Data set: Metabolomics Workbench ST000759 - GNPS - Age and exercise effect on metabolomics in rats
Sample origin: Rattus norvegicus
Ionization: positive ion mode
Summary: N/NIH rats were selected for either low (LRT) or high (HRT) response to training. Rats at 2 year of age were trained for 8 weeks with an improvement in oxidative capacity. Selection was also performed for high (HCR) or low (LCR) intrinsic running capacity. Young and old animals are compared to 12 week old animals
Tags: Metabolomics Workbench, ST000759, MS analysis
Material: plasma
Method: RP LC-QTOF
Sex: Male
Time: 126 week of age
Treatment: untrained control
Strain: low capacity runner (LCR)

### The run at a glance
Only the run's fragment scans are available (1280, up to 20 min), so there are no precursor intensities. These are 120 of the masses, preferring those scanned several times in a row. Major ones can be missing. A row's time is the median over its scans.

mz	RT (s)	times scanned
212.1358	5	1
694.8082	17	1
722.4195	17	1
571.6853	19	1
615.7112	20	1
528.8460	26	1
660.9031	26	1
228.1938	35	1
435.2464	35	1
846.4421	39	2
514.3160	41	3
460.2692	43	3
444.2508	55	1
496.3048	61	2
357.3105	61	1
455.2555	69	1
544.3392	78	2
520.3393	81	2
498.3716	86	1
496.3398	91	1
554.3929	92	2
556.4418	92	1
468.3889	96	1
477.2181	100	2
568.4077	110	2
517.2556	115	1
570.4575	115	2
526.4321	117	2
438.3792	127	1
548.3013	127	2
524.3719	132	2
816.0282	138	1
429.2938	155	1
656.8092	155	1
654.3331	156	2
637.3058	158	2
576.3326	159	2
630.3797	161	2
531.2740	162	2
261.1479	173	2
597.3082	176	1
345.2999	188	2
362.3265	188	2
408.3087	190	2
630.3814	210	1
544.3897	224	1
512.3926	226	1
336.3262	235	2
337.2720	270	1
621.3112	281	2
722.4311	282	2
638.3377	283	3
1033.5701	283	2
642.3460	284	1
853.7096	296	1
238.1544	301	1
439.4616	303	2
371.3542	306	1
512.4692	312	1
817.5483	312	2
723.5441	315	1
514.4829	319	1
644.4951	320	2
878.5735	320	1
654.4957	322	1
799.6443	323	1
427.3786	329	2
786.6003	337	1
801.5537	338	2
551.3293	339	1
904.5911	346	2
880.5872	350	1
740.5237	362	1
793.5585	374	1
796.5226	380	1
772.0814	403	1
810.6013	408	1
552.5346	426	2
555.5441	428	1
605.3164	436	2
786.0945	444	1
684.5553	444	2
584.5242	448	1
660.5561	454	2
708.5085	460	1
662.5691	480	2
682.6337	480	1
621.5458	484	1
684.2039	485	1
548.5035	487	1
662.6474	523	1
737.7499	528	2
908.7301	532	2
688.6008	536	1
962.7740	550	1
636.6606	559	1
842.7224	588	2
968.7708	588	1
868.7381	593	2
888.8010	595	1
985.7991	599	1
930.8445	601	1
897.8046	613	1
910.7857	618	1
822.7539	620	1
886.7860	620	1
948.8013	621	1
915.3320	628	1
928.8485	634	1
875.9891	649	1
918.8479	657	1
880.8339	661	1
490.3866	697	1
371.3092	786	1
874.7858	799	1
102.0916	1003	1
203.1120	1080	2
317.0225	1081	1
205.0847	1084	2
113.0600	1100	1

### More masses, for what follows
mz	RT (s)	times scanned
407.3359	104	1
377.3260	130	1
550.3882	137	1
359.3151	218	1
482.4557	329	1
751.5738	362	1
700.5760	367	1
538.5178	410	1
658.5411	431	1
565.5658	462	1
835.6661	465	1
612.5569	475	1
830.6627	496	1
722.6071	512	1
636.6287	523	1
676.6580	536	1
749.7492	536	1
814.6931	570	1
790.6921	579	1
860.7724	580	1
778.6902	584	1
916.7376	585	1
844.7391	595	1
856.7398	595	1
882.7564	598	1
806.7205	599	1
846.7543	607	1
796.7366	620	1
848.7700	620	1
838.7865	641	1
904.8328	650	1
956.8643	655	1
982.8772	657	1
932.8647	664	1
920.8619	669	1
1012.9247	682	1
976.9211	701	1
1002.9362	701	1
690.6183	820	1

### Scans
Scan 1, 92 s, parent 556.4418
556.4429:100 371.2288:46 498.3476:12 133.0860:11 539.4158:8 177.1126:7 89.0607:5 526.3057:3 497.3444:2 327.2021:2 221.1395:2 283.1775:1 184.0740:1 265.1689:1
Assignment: Tentatively Octaethylene glycol monododecyl ether, CCCCCCCCCCCCOCCOCCOCCOCCOCCOCCOCCOCCO or a related isomer (C28H58O9, [M+NH4]+). Estimated probability 0.58. Class: Organooxygen compounds.
Peak formulas, by exact mass: 556.4429 C28H62NO9+ (precursor); 539.4158 C28H59O9+ (loss of NH3); 371.2288 C16H35O9+; 327.2021 C14H31O8+; 177.1126 C8H17O4+; 133.0860 C6H13O3+; 89.0607 C4H9O2+

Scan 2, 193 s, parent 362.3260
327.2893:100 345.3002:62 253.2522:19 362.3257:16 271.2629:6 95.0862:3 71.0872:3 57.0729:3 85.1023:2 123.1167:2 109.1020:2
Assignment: Likely the lipid MG 17:0 (C20H40O4, [M+NH4]+). Estimated probability 0.83.
Peak formulas, by exact mass: 362.3257 C20H44NO4+ (precursor); 345.3002 C20H41O4+ (loss of NH3); 327.2893 C20H39O3+ (loss of H2O + NH3); 271.2629 C17H35O2+ (loss of C3H9NO2); 253.2522 C17H33O+

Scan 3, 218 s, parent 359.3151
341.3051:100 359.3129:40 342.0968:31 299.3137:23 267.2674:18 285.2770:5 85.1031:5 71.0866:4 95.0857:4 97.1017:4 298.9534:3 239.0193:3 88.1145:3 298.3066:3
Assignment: Tentatively the lipid MG 18:0 (C21H42O4, [M+H]+). Estimated probability 0.66.
Peak formulas, by exact mass: 359.3129 C21H43O4+ (precursor); 341.3051 C21H41O3+ (loss of H2O); 267.2674 C18H35O+ (loss of C3H8O3); 95.0857 C7H11+; 71.0866 C5H11+

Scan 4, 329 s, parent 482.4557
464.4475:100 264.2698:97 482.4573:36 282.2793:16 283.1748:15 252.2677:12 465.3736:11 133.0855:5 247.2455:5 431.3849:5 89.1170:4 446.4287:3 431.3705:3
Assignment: Lipid: Cer 18:1;O2/12:0 (C30H59NO3, [M+H]+).
Peak formulas, by exact mass: 482.4573 C30H60NO3+ (precursor); 464.4475 C30H58NO2+ (loss of H2O); 282.2793 C18H36NO+; 264.2698 C18H34N+; 252.2677 C17H34N+

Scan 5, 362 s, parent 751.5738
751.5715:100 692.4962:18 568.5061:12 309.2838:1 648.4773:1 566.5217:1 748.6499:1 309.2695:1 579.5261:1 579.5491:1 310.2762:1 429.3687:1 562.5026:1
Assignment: Likely the lipid SM 36:2;O2 (C41H81N2O6P, [M+Na]+). Estimated probability 0.81.
Peak formulas, by exact mass: 751.5715 C41H81N2NaO6P+ (precursor); 692.4962 C38H72NNaO6P+ (loss of C3H9N)

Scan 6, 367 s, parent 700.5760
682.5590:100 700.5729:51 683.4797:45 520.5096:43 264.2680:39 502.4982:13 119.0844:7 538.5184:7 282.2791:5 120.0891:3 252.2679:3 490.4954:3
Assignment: The fragments point to hexosylceramide: HexCer 18:1;O2/16:0, C40H77NO8, [M+H]+. Double-bond positions are not determined.
Peak formulas, by exact mass: 700.5729 C40H78NO8+ (precursor); 682.5590 C40H76NO7+ (loss of H2O); 538.5184 C34H68NO3+; 520.5096 C34H66NO2+; 502.4982 C34H64NO+; 282.2791 C18H36NO+; 264.2680 C18H34N+

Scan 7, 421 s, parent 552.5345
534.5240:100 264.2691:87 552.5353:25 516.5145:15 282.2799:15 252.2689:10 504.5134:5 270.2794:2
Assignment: Level 3: Cer 18:1;O2/17:0 | C35H69NO3 | [M+H]+.
Peak formulas, by exact mass: 552.5353 C35H70NO3+ (precursor); 534.5240 C35H68NO2+ (loss of H2O); 516.5145 C35H66NO+ (loss of 2 H2O); 504.5134 C34H66NO+ (loss of CH4O2); 282.2799 C18H36NO+; 264.2691 C18H34N+; 252.2689 C17H34N+

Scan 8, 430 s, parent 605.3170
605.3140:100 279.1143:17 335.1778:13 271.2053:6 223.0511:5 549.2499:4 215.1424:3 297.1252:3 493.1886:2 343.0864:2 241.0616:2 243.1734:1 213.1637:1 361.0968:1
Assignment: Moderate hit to Bis (2,4-di-tert-butylphenyl) pentaerythritol diphosphite, CC(C)(C)c1ccc(OP2OCC3(CO2)COP(Oc2ccc(C(C)(C)C)cc2C(C)(C)C)OC3)c(C(C)(C)C)c1; C33H50O6P2 as [M+H]+. The formula is firmer than the structure.
Peak formulas, by exact mass: 605.3140 C33H51O6P2+ (precursor); 335.1778 C19H28O3P+; 279.1143 C15H20O3P+; 271.2053 C19H27O+; 243.1734 C17H23O+; 215.1424 C15H19O+; 213.1637 C16H21+

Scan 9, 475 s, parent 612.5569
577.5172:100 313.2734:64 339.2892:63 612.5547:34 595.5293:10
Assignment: [M+NH4]+ of DG 16:0_18:1, C37H70O5 (rule-based lipid annotation). Chain lengths come from the fragments; sn-positions and double-bond positions are open.
Peak formulas, by exact mass: 612.5547 C37H74NO5+ (precursor); 595.5293 C37H71O5+ (loss of NH3); 577.5172 C37H69O4+ (loss of H2O + NH3); 339.2892 C21H39O3+; 313.2734 C19H37O3+

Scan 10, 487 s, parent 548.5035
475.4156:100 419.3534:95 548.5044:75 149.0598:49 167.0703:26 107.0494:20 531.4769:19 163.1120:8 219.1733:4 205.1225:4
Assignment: [M+NH4]+ of C35H62O3; probably Irganox 1076, CCCCCCCCCCCCCCCCCCOC(=O)CCc1cc(C(C)(C)C)c(O)c(C(C)(C)C)c1 or a near isomer. Estimated probability 0.87. Class: Fatty Acyls.
Structure candidates for C35H62O3 [M+NH4]+, most likely first: Irganox 1076, CCCCCCCCCCCCCCCCCCOC(=O)CCc1cc(C(C)(C)C)c(O)c(C(C)(C)C)c1: 0.43; octadecyl 3-(2,3-ditert-butyl-4-hydroxyphenyl)propanoate, CCCCCCCCCCCCCCCCCCOC(=O)CCc1ccc(O)c(C(C)(C)C)c1C(C)(C)C: 0.03; not listed: 0.54
Peak formulas, by exact mass: 548.5044 C35H66NO3+ (precursor); 531.4769 C35H63O3+ (loss of NH3); 475.4156 C31H55O3+ (loss of C4H11N); 419.3534 C27H47O3+; 219.1733 C15H23O+; 205.1225 C13H17O2+; 167.0703 C9H11O3+; 163.1120 C11H15O+; 149.0598 C9H9O2+; 107.0494 C7H7O+

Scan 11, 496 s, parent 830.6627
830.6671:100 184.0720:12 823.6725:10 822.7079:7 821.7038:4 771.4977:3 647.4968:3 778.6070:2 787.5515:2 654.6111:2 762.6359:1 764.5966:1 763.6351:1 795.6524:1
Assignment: PC 39:1, C47H92NO8P, [M+H]+; phosphatidylcholine by its class-specific fragments.
Peak formulas, by exact mass: 830.6671 C47H93NO8P+ (precursor); 795.6524 C47H90NO6P+•; 764.5966 C45H83NO6P+; 762.6359 C43H89NO7P+ (loss of C4H4O)

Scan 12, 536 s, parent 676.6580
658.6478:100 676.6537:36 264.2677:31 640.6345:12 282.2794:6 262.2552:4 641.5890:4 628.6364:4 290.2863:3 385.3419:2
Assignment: Fragments are those of a ceramide. Mass fits Cer 18:1;O2/26:1, C44H85NO3, as [M+H]+.
Peak formulas, by exact mass: 676.6537 C44H86NO3+ (precursor); 658.6478 C44H84NO2+ (loss of H2O); 282.2794 C18H36NO+; 264.2677 C18H34N+

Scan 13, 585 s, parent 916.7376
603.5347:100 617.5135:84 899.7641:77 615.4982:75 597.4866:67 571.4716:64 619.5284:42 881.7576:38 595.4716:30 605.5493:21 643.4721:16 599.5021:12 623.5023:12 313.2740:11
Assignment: Level 3: TG 56:10 | C59H94O6 | [M+NH4]+.
Peak formulas, by exact mass: 643.4721 C43H63O4+; 623.5023 C41H67O4+; 619.5284 C39H71O5+; 617.5135 C39H69O5+; 615.4982 C39H67O5+; 605.5493 C39H73O4+; 603.5347 C39H71O4+; 599.5021 C39H67O4+; 597.4866 C39H65O4+; 595.4716 C39H63O4+; 571.4716 C37H63O4+; 313.2740 C19H37O3+

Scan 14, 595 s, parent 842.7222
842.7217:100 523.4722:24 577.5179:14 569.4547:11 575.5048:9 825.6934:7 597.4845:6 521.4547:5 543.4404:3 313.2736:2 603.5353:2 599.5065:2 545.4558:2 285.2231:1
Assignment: Lipid: TG 50:5 (C53H92O6, [M+NH4]+).
Peak formulas, by exact mass: 842.7217 C53H96NO6+ (precursor); 825.6934 C53H93O6+ (loss of NH3); 603.5353 C39H71O4+; 599.5065 C39H67O4+; 577.5179 C37H69O4+; 575.5048 C37H67O4+; 569.4547 C37H61O4+; 545.4558 C35H61O4+; 543.4404 C35H59O4+; 523.4722 C33H63O4+; 521.4547 C33H61O4+; 313.2736 C19H37O3+; 285.2231 C20H29O+

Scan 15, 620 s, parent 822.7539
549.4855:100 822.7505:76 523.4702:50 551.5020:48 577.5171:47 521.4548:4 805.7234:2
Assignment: Level 3: TG 48:1 | C51H96O6 | [M+NH4]+.
Peak formulas, by exact mass: 822.7505 C51H100NO6+ (precursor); 577.5171 C37H69O4+; 551.5020 C35H67O4+; 549.4855 C35H65O4+; 523.4702 C33H63O4+

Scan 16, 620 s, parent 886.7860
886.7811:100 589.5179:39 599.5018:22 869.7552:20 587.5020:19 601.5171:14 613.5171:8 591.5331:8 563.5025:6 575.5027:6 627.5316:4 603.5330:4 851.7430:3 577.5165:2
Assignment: triacylglycerol; TG 53:4; C56H100O6; [M+NH4]+.
Peak formulas, by exact mass: 886.7811 C56H104NO6+ (precursor); 869.7552 C56H101O6+ (loss of NH3); 613.5171 C40H69O4+; 603.5330 C39H71O4+; 601.5171 C39H69O4+; 599.5018 C39H67O4+; 591.5331 C38H71O4+; 589.5179 C38H69O4+; 587.5020 C38H67O4+; 577.5165 C37H69O4+; 575.5027 C37H67O4+; 563.5025 C36H67O4+

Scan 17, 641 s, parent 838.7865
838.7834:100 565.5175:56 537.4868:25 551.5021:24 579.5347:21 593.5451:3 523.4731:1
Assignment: [M+NH4]+ of TG 49:0, C52H100O6 (rule-based lipid annotation).
Peak formulas, by exact mass: 838.7834 C52H104NO6+ (precursor); 579.5347 C37H71O4+; 565.5175 C36H69O4+; 551.5021 C35H67O4+; 537.4868 C34H65O4+

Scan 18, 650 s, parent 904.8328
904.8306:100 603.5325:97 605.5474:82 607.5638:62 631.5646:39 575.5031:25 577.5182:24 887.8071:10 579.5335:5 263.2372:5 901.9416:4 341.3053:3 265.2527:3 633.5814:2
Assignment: Lipid: TG 54:2 (C57H106O6, [M+NH4]+).
Peak formulas, by exact mass: 904.8306 C57H110NO6+ (precursor); 887.8071 C57H107O6+ (loss of NH3); 631.5646 C41H75O4+; 607.5638 C39H75O4+; 605.5474 C39H73O4+; 603.5325 C39H71O4+; 579.5335 C37H71O4+; 577.5182 C37H69O4+; 575.5031 C37H67O4+; 263.2372 C18H31O+

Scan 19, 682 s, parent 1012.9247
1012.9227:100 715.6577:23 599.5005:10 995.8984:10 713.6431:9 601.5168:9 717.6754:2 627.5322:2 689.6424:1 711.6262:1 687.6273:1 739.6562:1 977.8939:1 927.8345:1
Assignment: triacylglycerol; TG 62:4; C65H118O6; [M+NH4]+.
Peak formulas, by exact mass: 1012.9227 C65H122NO6+ (precursor); 995.8984 C65H119O6+ (loss of NH3); 717.6754 C47H89O4+; 715.6577 C47H87O4+; 713.6431 C47H85O4+; 711.6262 C47H83O4+; 689.6424 C45H85O4+; 687.6273 C45H83O4+; 627.5322 C41H71O4+; 601.5168 C39H69O4+; 599.5005 C39H67O4+

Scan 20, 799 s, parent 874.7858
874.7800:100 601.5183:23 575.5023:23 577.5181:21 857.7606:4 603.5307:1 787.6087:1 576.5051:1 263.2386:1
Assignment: Level 3: TG 52:3 | C55H100O6 | [M+NH4]+.
Peak formulas, by exact mass: 874.7800 C55H104NO6+ (precursor); 857.7606 C55H101O6+ (loss of NH3); 601.5183 C39H69O4+; 577.5181 C37H69O4+; 575.5023 C37H67O4+

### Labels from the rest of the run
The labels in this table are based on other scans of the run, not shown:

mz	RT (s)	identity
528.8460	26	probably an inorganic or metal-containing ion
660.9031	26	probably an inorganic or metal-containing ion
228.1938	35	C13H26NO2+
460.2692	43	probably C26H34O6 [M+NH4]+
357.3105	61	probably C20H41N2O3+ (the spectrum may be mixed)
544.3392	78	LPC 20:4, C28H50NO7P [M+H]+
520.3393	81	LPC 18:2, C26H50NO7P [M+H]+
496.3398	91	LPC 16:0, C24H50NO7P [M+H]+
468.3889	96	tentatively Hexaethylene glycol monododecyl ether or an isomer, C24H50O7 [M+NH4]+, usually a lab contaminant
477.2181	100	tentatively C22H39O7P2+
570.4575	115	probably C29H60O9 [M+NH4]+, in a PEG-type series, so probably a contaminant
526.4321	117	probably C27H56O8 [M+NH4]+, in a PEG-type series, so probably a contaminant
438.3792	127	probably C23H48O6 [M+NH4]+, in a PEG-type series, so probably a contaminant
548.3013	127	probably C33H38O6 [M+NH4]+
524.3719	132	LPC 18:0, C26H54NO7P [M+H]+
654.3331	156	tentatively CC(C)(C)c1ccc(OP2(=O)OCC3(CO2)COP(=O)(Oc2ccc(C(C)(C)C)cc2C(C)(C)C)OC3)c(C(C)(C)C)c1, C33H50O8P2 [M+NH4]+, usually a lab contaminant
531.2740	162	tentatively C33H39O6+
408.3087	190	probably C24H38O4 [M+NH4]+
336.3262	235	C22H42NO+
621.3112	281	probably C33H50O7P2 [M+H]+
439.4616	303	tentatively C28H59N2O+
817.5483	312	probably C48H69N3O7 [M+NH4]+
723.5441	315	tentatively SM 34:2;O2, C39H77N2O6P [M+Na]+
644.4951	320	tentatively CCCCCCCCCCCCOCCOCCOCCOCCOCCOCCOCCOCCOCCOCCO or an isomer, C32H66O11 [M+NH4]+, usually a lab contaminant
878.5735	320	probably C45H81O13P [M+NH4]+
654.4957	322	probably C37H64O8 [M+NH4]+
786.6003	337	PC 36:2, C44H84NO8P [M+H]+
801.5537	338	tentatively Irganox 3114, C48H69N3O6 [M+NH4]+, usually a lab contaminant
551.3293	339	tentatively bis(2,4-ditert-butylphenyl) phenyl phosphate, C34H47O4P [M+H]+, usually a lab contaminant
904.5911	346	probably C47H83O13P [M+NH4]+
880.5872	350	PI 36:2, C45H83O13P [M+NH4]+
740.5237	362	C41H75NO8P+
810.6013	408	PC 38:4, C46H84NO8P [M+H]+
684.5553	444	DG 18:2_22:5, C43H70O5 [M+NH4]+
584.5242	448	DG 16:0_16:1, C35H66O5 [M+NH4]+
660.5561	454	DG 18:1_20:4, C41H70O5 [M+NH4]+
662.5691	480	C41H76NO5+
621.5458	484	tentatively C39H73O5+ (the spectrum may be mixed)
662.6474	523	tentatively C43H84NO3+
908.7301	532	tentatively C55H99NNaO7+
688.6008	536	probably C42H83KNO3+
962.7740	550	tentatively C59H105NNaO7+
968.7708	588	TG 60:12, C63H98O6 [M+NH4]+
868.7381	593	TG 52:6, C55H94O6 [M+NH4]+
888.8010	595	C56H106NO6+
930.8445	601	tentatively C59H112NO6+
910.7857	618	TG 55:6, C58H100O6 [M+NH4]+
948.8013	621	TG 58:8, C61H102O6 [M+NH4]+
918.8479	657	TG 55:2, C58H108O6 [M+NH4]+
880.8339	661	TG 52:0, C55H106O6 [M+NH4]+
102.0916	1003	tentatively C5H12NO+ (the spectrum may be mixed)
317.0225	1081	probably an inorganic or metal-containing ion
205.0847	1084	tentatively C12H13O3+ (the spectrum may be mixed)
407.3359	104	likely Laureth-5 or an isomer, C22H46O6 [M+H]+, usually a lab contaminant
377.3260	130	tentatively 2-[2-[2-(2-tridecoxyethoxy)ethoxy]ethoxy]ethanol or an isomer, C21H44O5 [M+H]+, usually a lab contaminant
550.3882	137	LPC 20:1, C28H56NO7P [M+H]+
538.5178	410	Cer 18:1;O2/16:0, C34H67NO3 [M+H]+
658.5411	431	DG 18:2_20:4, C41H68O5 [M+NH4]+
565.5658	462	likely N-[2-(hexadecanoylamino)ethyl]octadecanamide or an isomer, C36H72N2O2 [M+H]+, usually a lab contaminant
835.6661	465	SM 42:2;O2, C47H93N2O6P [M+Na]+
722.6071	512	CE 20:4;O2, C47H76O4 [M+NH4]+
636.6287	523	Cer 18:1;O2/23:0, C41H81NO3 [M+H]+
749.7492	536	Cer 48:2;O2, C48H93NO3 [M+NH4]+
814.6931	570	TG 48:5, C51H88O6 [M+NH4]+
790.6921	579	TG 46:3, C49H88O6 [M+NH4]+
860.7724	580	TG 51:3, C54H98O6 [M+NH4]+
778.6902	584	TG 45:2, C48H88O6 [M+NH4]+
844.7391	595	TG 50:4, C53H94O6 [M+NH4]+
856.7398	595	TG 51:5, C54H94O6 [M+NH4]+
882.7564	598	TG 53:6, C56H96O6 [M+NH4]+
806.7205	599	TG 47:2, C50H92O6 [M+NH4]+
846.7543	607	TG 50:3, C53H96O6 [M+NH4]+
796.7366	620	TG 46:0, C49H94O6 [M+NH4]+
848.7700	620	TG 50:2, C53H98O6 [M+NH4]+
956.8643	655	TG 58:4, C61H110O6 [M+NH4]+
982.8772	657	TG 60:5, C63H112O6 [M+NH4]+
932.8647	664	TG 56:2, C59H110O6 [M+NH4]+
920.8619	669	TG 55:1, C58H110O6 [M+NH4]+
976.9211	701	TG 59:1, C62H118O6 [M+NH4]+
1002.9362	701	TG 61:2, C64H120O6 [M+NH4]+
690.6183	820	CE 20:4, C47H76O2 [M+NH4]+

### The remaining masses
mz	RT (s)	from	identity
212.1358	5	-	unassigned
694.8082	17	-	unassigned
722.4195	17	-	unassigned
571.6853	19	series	likely an ethoxylated polymer, in a series 44.026 Da apart in neutral mass
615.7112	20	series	likely an ethoxylated polymer, in a series 44.026 Da apart in neutral mass
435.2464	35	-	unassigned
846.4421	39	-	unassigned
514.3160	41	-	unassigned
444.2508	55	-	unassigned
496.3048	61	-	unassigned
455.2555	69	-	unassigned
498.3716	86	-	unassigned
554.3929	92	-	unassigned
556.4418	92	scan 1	tentatively Octaethylene glycol monododecyl ether or an isomer, C28H58O9 [M+NH4]+, usually a lab contaminant
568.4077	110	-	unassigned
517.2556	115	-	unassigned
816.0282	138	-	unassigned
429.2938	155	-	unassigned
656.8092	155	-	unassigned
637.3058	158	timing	probably [M+H]+ of the molecule that gives 654.3331 (C33H50O8P2), usually a lab contaminant
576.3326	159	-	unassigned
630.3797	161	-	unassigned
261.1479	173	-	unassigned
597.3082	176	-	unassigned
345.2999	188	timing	probably [M+H]+ of the molecule that gives 362.3265 (likely MG 17:0)
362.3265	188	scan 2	likely MG 17:0, C20H40O4 [M+NH4]+
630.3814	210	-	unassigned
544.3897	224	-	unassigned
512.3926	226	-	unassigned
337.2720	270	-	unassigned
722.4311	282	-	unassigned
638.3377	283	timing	probably [M+NH4]+ of the molecule that gives 621.3112 (C33H50O7P2)
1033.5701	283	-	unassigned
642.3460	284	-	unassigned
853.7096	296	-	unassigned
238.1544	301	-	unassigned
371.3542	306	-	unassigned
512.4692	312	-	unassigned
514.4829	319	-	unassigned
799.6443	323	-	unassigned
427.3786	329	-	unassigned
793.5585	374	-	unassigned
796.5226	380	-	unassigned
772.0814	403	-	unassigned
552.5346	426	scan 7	Cer 18:1;O2/17:0, C35H69NO3 [M+H]+
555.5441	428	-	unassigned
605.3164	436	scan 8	tentatively Bis (2,4-di-tert-butylphenyl) pentaerythritol diphosphite or an isomer, C33H50O6P2 [M+H]+, usually a lab contaminant
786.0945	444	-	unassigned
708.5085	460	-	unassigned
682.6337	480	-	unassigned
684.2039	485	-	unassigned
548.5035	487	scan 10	likely Irganox 1076 or an isomer, C35H62O3 [M+NH4]+, usually a lab contaminant
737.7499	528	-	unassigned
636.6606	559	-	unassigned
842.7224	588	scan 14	TG 50:5, C53H92O6 [M+NH4]+
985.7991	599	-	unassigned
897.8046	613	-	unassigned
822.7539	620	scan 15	TG 48:1, C51H96O6 [M+NH4]+
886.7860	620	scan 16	TG 53:4, C56H100O6 [M+NH4]+
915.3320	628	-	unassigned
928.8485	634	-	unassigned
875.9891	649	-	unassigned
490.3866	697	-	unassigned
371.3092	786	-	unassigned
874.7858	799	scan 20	TG 52:3, C55H100O6 [M+NH4]+
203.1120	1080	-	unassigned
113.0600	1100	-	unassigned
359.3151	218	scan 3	tentatively MG 18:0, C21H42O4 [M+H]+
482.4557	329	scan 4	Cer 18:1;O2/12:0, C30H59NO3 [M+H]+
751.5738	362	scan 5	likely SM 36:2;O2, C41H81N2O6P [M+Na]+
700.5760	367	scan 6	HexCer 18:1;O2/16:0, C40H77NO8 [M+H]+
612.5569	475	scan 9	DG 16:0_18:1, C37H70O5 [M+NH4]+
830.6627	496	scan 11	PC 39:1, C47H92NO8P [M+H]+
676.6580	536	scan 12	Cer 18:1;O2/26:1, C44H85NO3 [M+H]+
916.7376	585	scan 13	TG 56:10, C59H94O6 [M+NH4]+
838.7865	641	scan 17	TG 49:0, C52H100O6 [M+NH4]+
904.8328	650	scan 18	TG 54:2, C57H106O6 [M+NH4]+
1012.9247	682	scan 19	TG 62:4, C65H118O6 [M+NH4]+

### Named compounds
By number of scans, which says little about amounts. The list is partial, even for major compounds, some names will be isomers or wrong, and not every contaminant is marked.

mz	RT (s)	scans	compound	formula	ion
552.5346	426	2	Cer 18:1;O2/17:0	C35H69NO3	[M+H]+
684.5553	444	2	DG 18:2_22:5	C43H70O5	[M+NH4]+
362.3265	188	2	likely MG 17:0	C20H40O4	[M+NH4]+
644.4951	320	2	tentatively CCCCCCCCCCCCOCCOCCOCCOCCOCCOCCOCCOCCOCCOCCO or an isomer, usually a lab contaminant	C32H66O11	[M+NH4]+
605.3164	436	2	tentatively Bis (2,4-di-tert-butylphenyl) pentaerythritol diphosphite or an isomer, usually a lab contaminant	C33H50O6P2	[M+H]+
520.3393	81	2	LPC 18:2	C26H50NO7P	[M+H]+
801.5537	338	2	tentatively Irganox 3114, usually a lab contaminant	C48H69N3O6	[M+NH4]+
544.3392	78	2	LPC 20:4	C28H50NO7P	[M+H]+
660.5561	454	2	DG 18:1_20:4	C41H70O5	[M+NH4]+
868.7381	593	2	TG 52:6	C55H94O6	[M+NH4]+
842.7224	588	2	TG 50:5	C53H92O6	[M+NH4]+
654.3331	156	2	tentatively CC(C)(C)c1ccc(OP2(=O)OCC3(CO2)COP(=O)(Oc2ccc(C(C)(C)C)cc2C(C)(C)C)OC3)c(C(C)(C)C)c1, usually a lab contaminant	C33H50O8P2	[M+NH4]+
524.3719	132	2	LPC 18:0	C26H54NO7P	[M+H]+
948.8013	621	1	TG 58:8	C61H102O6	[M+NH4]+
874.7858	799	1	TG 52:3	C55H100O6	[M+NH4]+
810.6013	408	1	PC 38:4	C46H84NO8P	[M+H]+
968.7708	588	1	TG 60:12	C63H98O6	[M+NH4]+
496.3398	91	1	LPC 16:0	C24H50NO7P	[M+H]+
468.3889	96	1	tentatively Hexaethylene glycol monododecyl ether or an isomer, usually a lab contaminant	C24H50O7	[M+NH4]+
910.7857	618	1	TG 55:6	C58H100O6	[M+NH4]+
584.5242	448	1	DG 16:0_16:1	C35H66O5	[M+NH4]+
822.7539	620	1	TG 48:1	C51H96O6	[M+NH4]+
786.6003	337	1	PC 36:2	C44H84NO8P	[M+H]+
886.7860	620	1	TG 53:4	C56H100O6	[M+NH4]+
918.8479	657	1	TG 55:2	C58H108O6	[M+NH4]+
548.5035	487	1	likely Irganox 1076 or an isomer, usually a lab contaminant	C35H62O3	[M+NH4]+
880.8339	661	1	TG 52:0	C55H106O6	[M+NH4]+
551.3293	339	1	tentatively bis(2,4-ditert-butylphenyl) phenyl phosphate, usually a lab contaminant	C34H47O4P	[M+H]+
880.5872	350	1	PI 36:2	C45H83O13P	[M+NH4]+
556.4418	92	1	tentatively Octaethylene glycol monododecyl ether or an isomer, usually a lab contaminant	C28H58O9	[M+NH4]+
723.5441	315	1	tentatively SM 34:2;O2	C39H77N2O6P	[M+Na]+
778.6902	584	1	TG 45:2	C48H88O6	[M+NH4]+
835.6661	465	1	SM 42:2;O2	C47H93N2O6P	[M+Na]+
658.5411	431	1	DG 18:2_20:4	C41H68O5	[M+NH4]+
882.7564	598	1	TG 53:6	C56H96O6	[M+NH4]+
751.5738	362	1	likely SM 36:2;O2	C41H81N2O6P	[M+Na]+
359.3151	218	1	tentatively MG 18:0	C21H42O4	[M+H]+
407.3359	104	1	likely Laureth-5 or an isomer, usually a lab contaminant	C22H46O6	[M+H]+
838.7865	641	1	TG 49:0	C52H100O6	[M+NH4]+
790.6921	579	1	TG 46:3	C49H88O6	[M+NH4]+
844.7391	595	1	TG 50:4	C53H94O6	[M+NH4]+
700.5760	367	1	HexCer 18:1;O2/16:0	C40H77NO8	[M+H]+
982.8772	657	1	TG 60:5	C63H112O6	[M+NH4]+
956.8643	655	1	TG 58:4	C61H110O6	[M+NH4]+
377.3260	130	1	tentatively 2-[2-[2-(2-tridecoxyethoxy)ethoxy]ethoxy]ethanol or an isomer, usually a lab contaminant	C21H44O5	[M+H]+
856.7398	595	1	TG 51:5	C54H94O6	[M+NH4]+
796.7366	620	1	TG 46:0	C49H94O6	[M+NH4]+
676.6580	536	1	Cer 18:1;O2/26:1	C44H85NO3	[M+H]+
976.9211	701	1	TG 59:1	C62H118O6	[M+NH4]+
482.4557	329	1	Cer 18:1;O2/12:0	C30H59NO3	[M+H]+
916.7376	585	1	TG 56:10	C59H94O6	[M+NH4]+
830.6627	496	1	PC 39:1	C47H92NO8P	[M+H]+
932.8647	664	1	TG 56:2	C59H110O6	[M+NH4]+
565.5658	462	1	likely N-[2-(hexadecanoylamino)ethyl]octadecanamide or an isomer, usually a lab contaminant	C36H72N2O2	[M+H]+
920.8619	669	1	TG 55:1	C58H110O6	[M+NH4]+
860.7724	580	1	TG 51:3	C54H98O6	[M+NH4]+
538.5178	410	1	Cer 18:1;O2/16:0	C34H67NO3	[M+H]+
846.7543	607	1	TG 50:3	C53H96O6	[M+NH4]+
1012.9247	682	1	TG 62:4	C65H118O6	[M+NH4]+
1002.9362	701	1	TG 61:2	C64H120O6	[M+NH4]+
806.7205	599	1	TG 47:2	C50H92O6	[M+NH4]+
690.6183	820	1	CE 20:4	C47H76O2	[M+NH4]+
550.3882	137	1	LPC 20:1	C28H56NO7P	[M+H]+
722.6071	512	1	CE 20:4;O2	C47H76O4	[M+NH4]+
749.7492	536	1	Cer 48:2;O2	C48H93NO3	[M+NH4]+
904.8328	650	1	TG 54:2	C57H106O6	[M+NH4]+
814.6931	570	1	TG 48:5	C51H88O6	[M+NH4]+
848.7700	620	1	TG 50:2	C53H98O6	[M+NH4]+
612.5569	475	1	DG 16:0_18:1	C37H70O5	[M+NH4]+
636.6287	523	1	Cer 18:1;O2/23:0	C41H81NO3	[M+H]+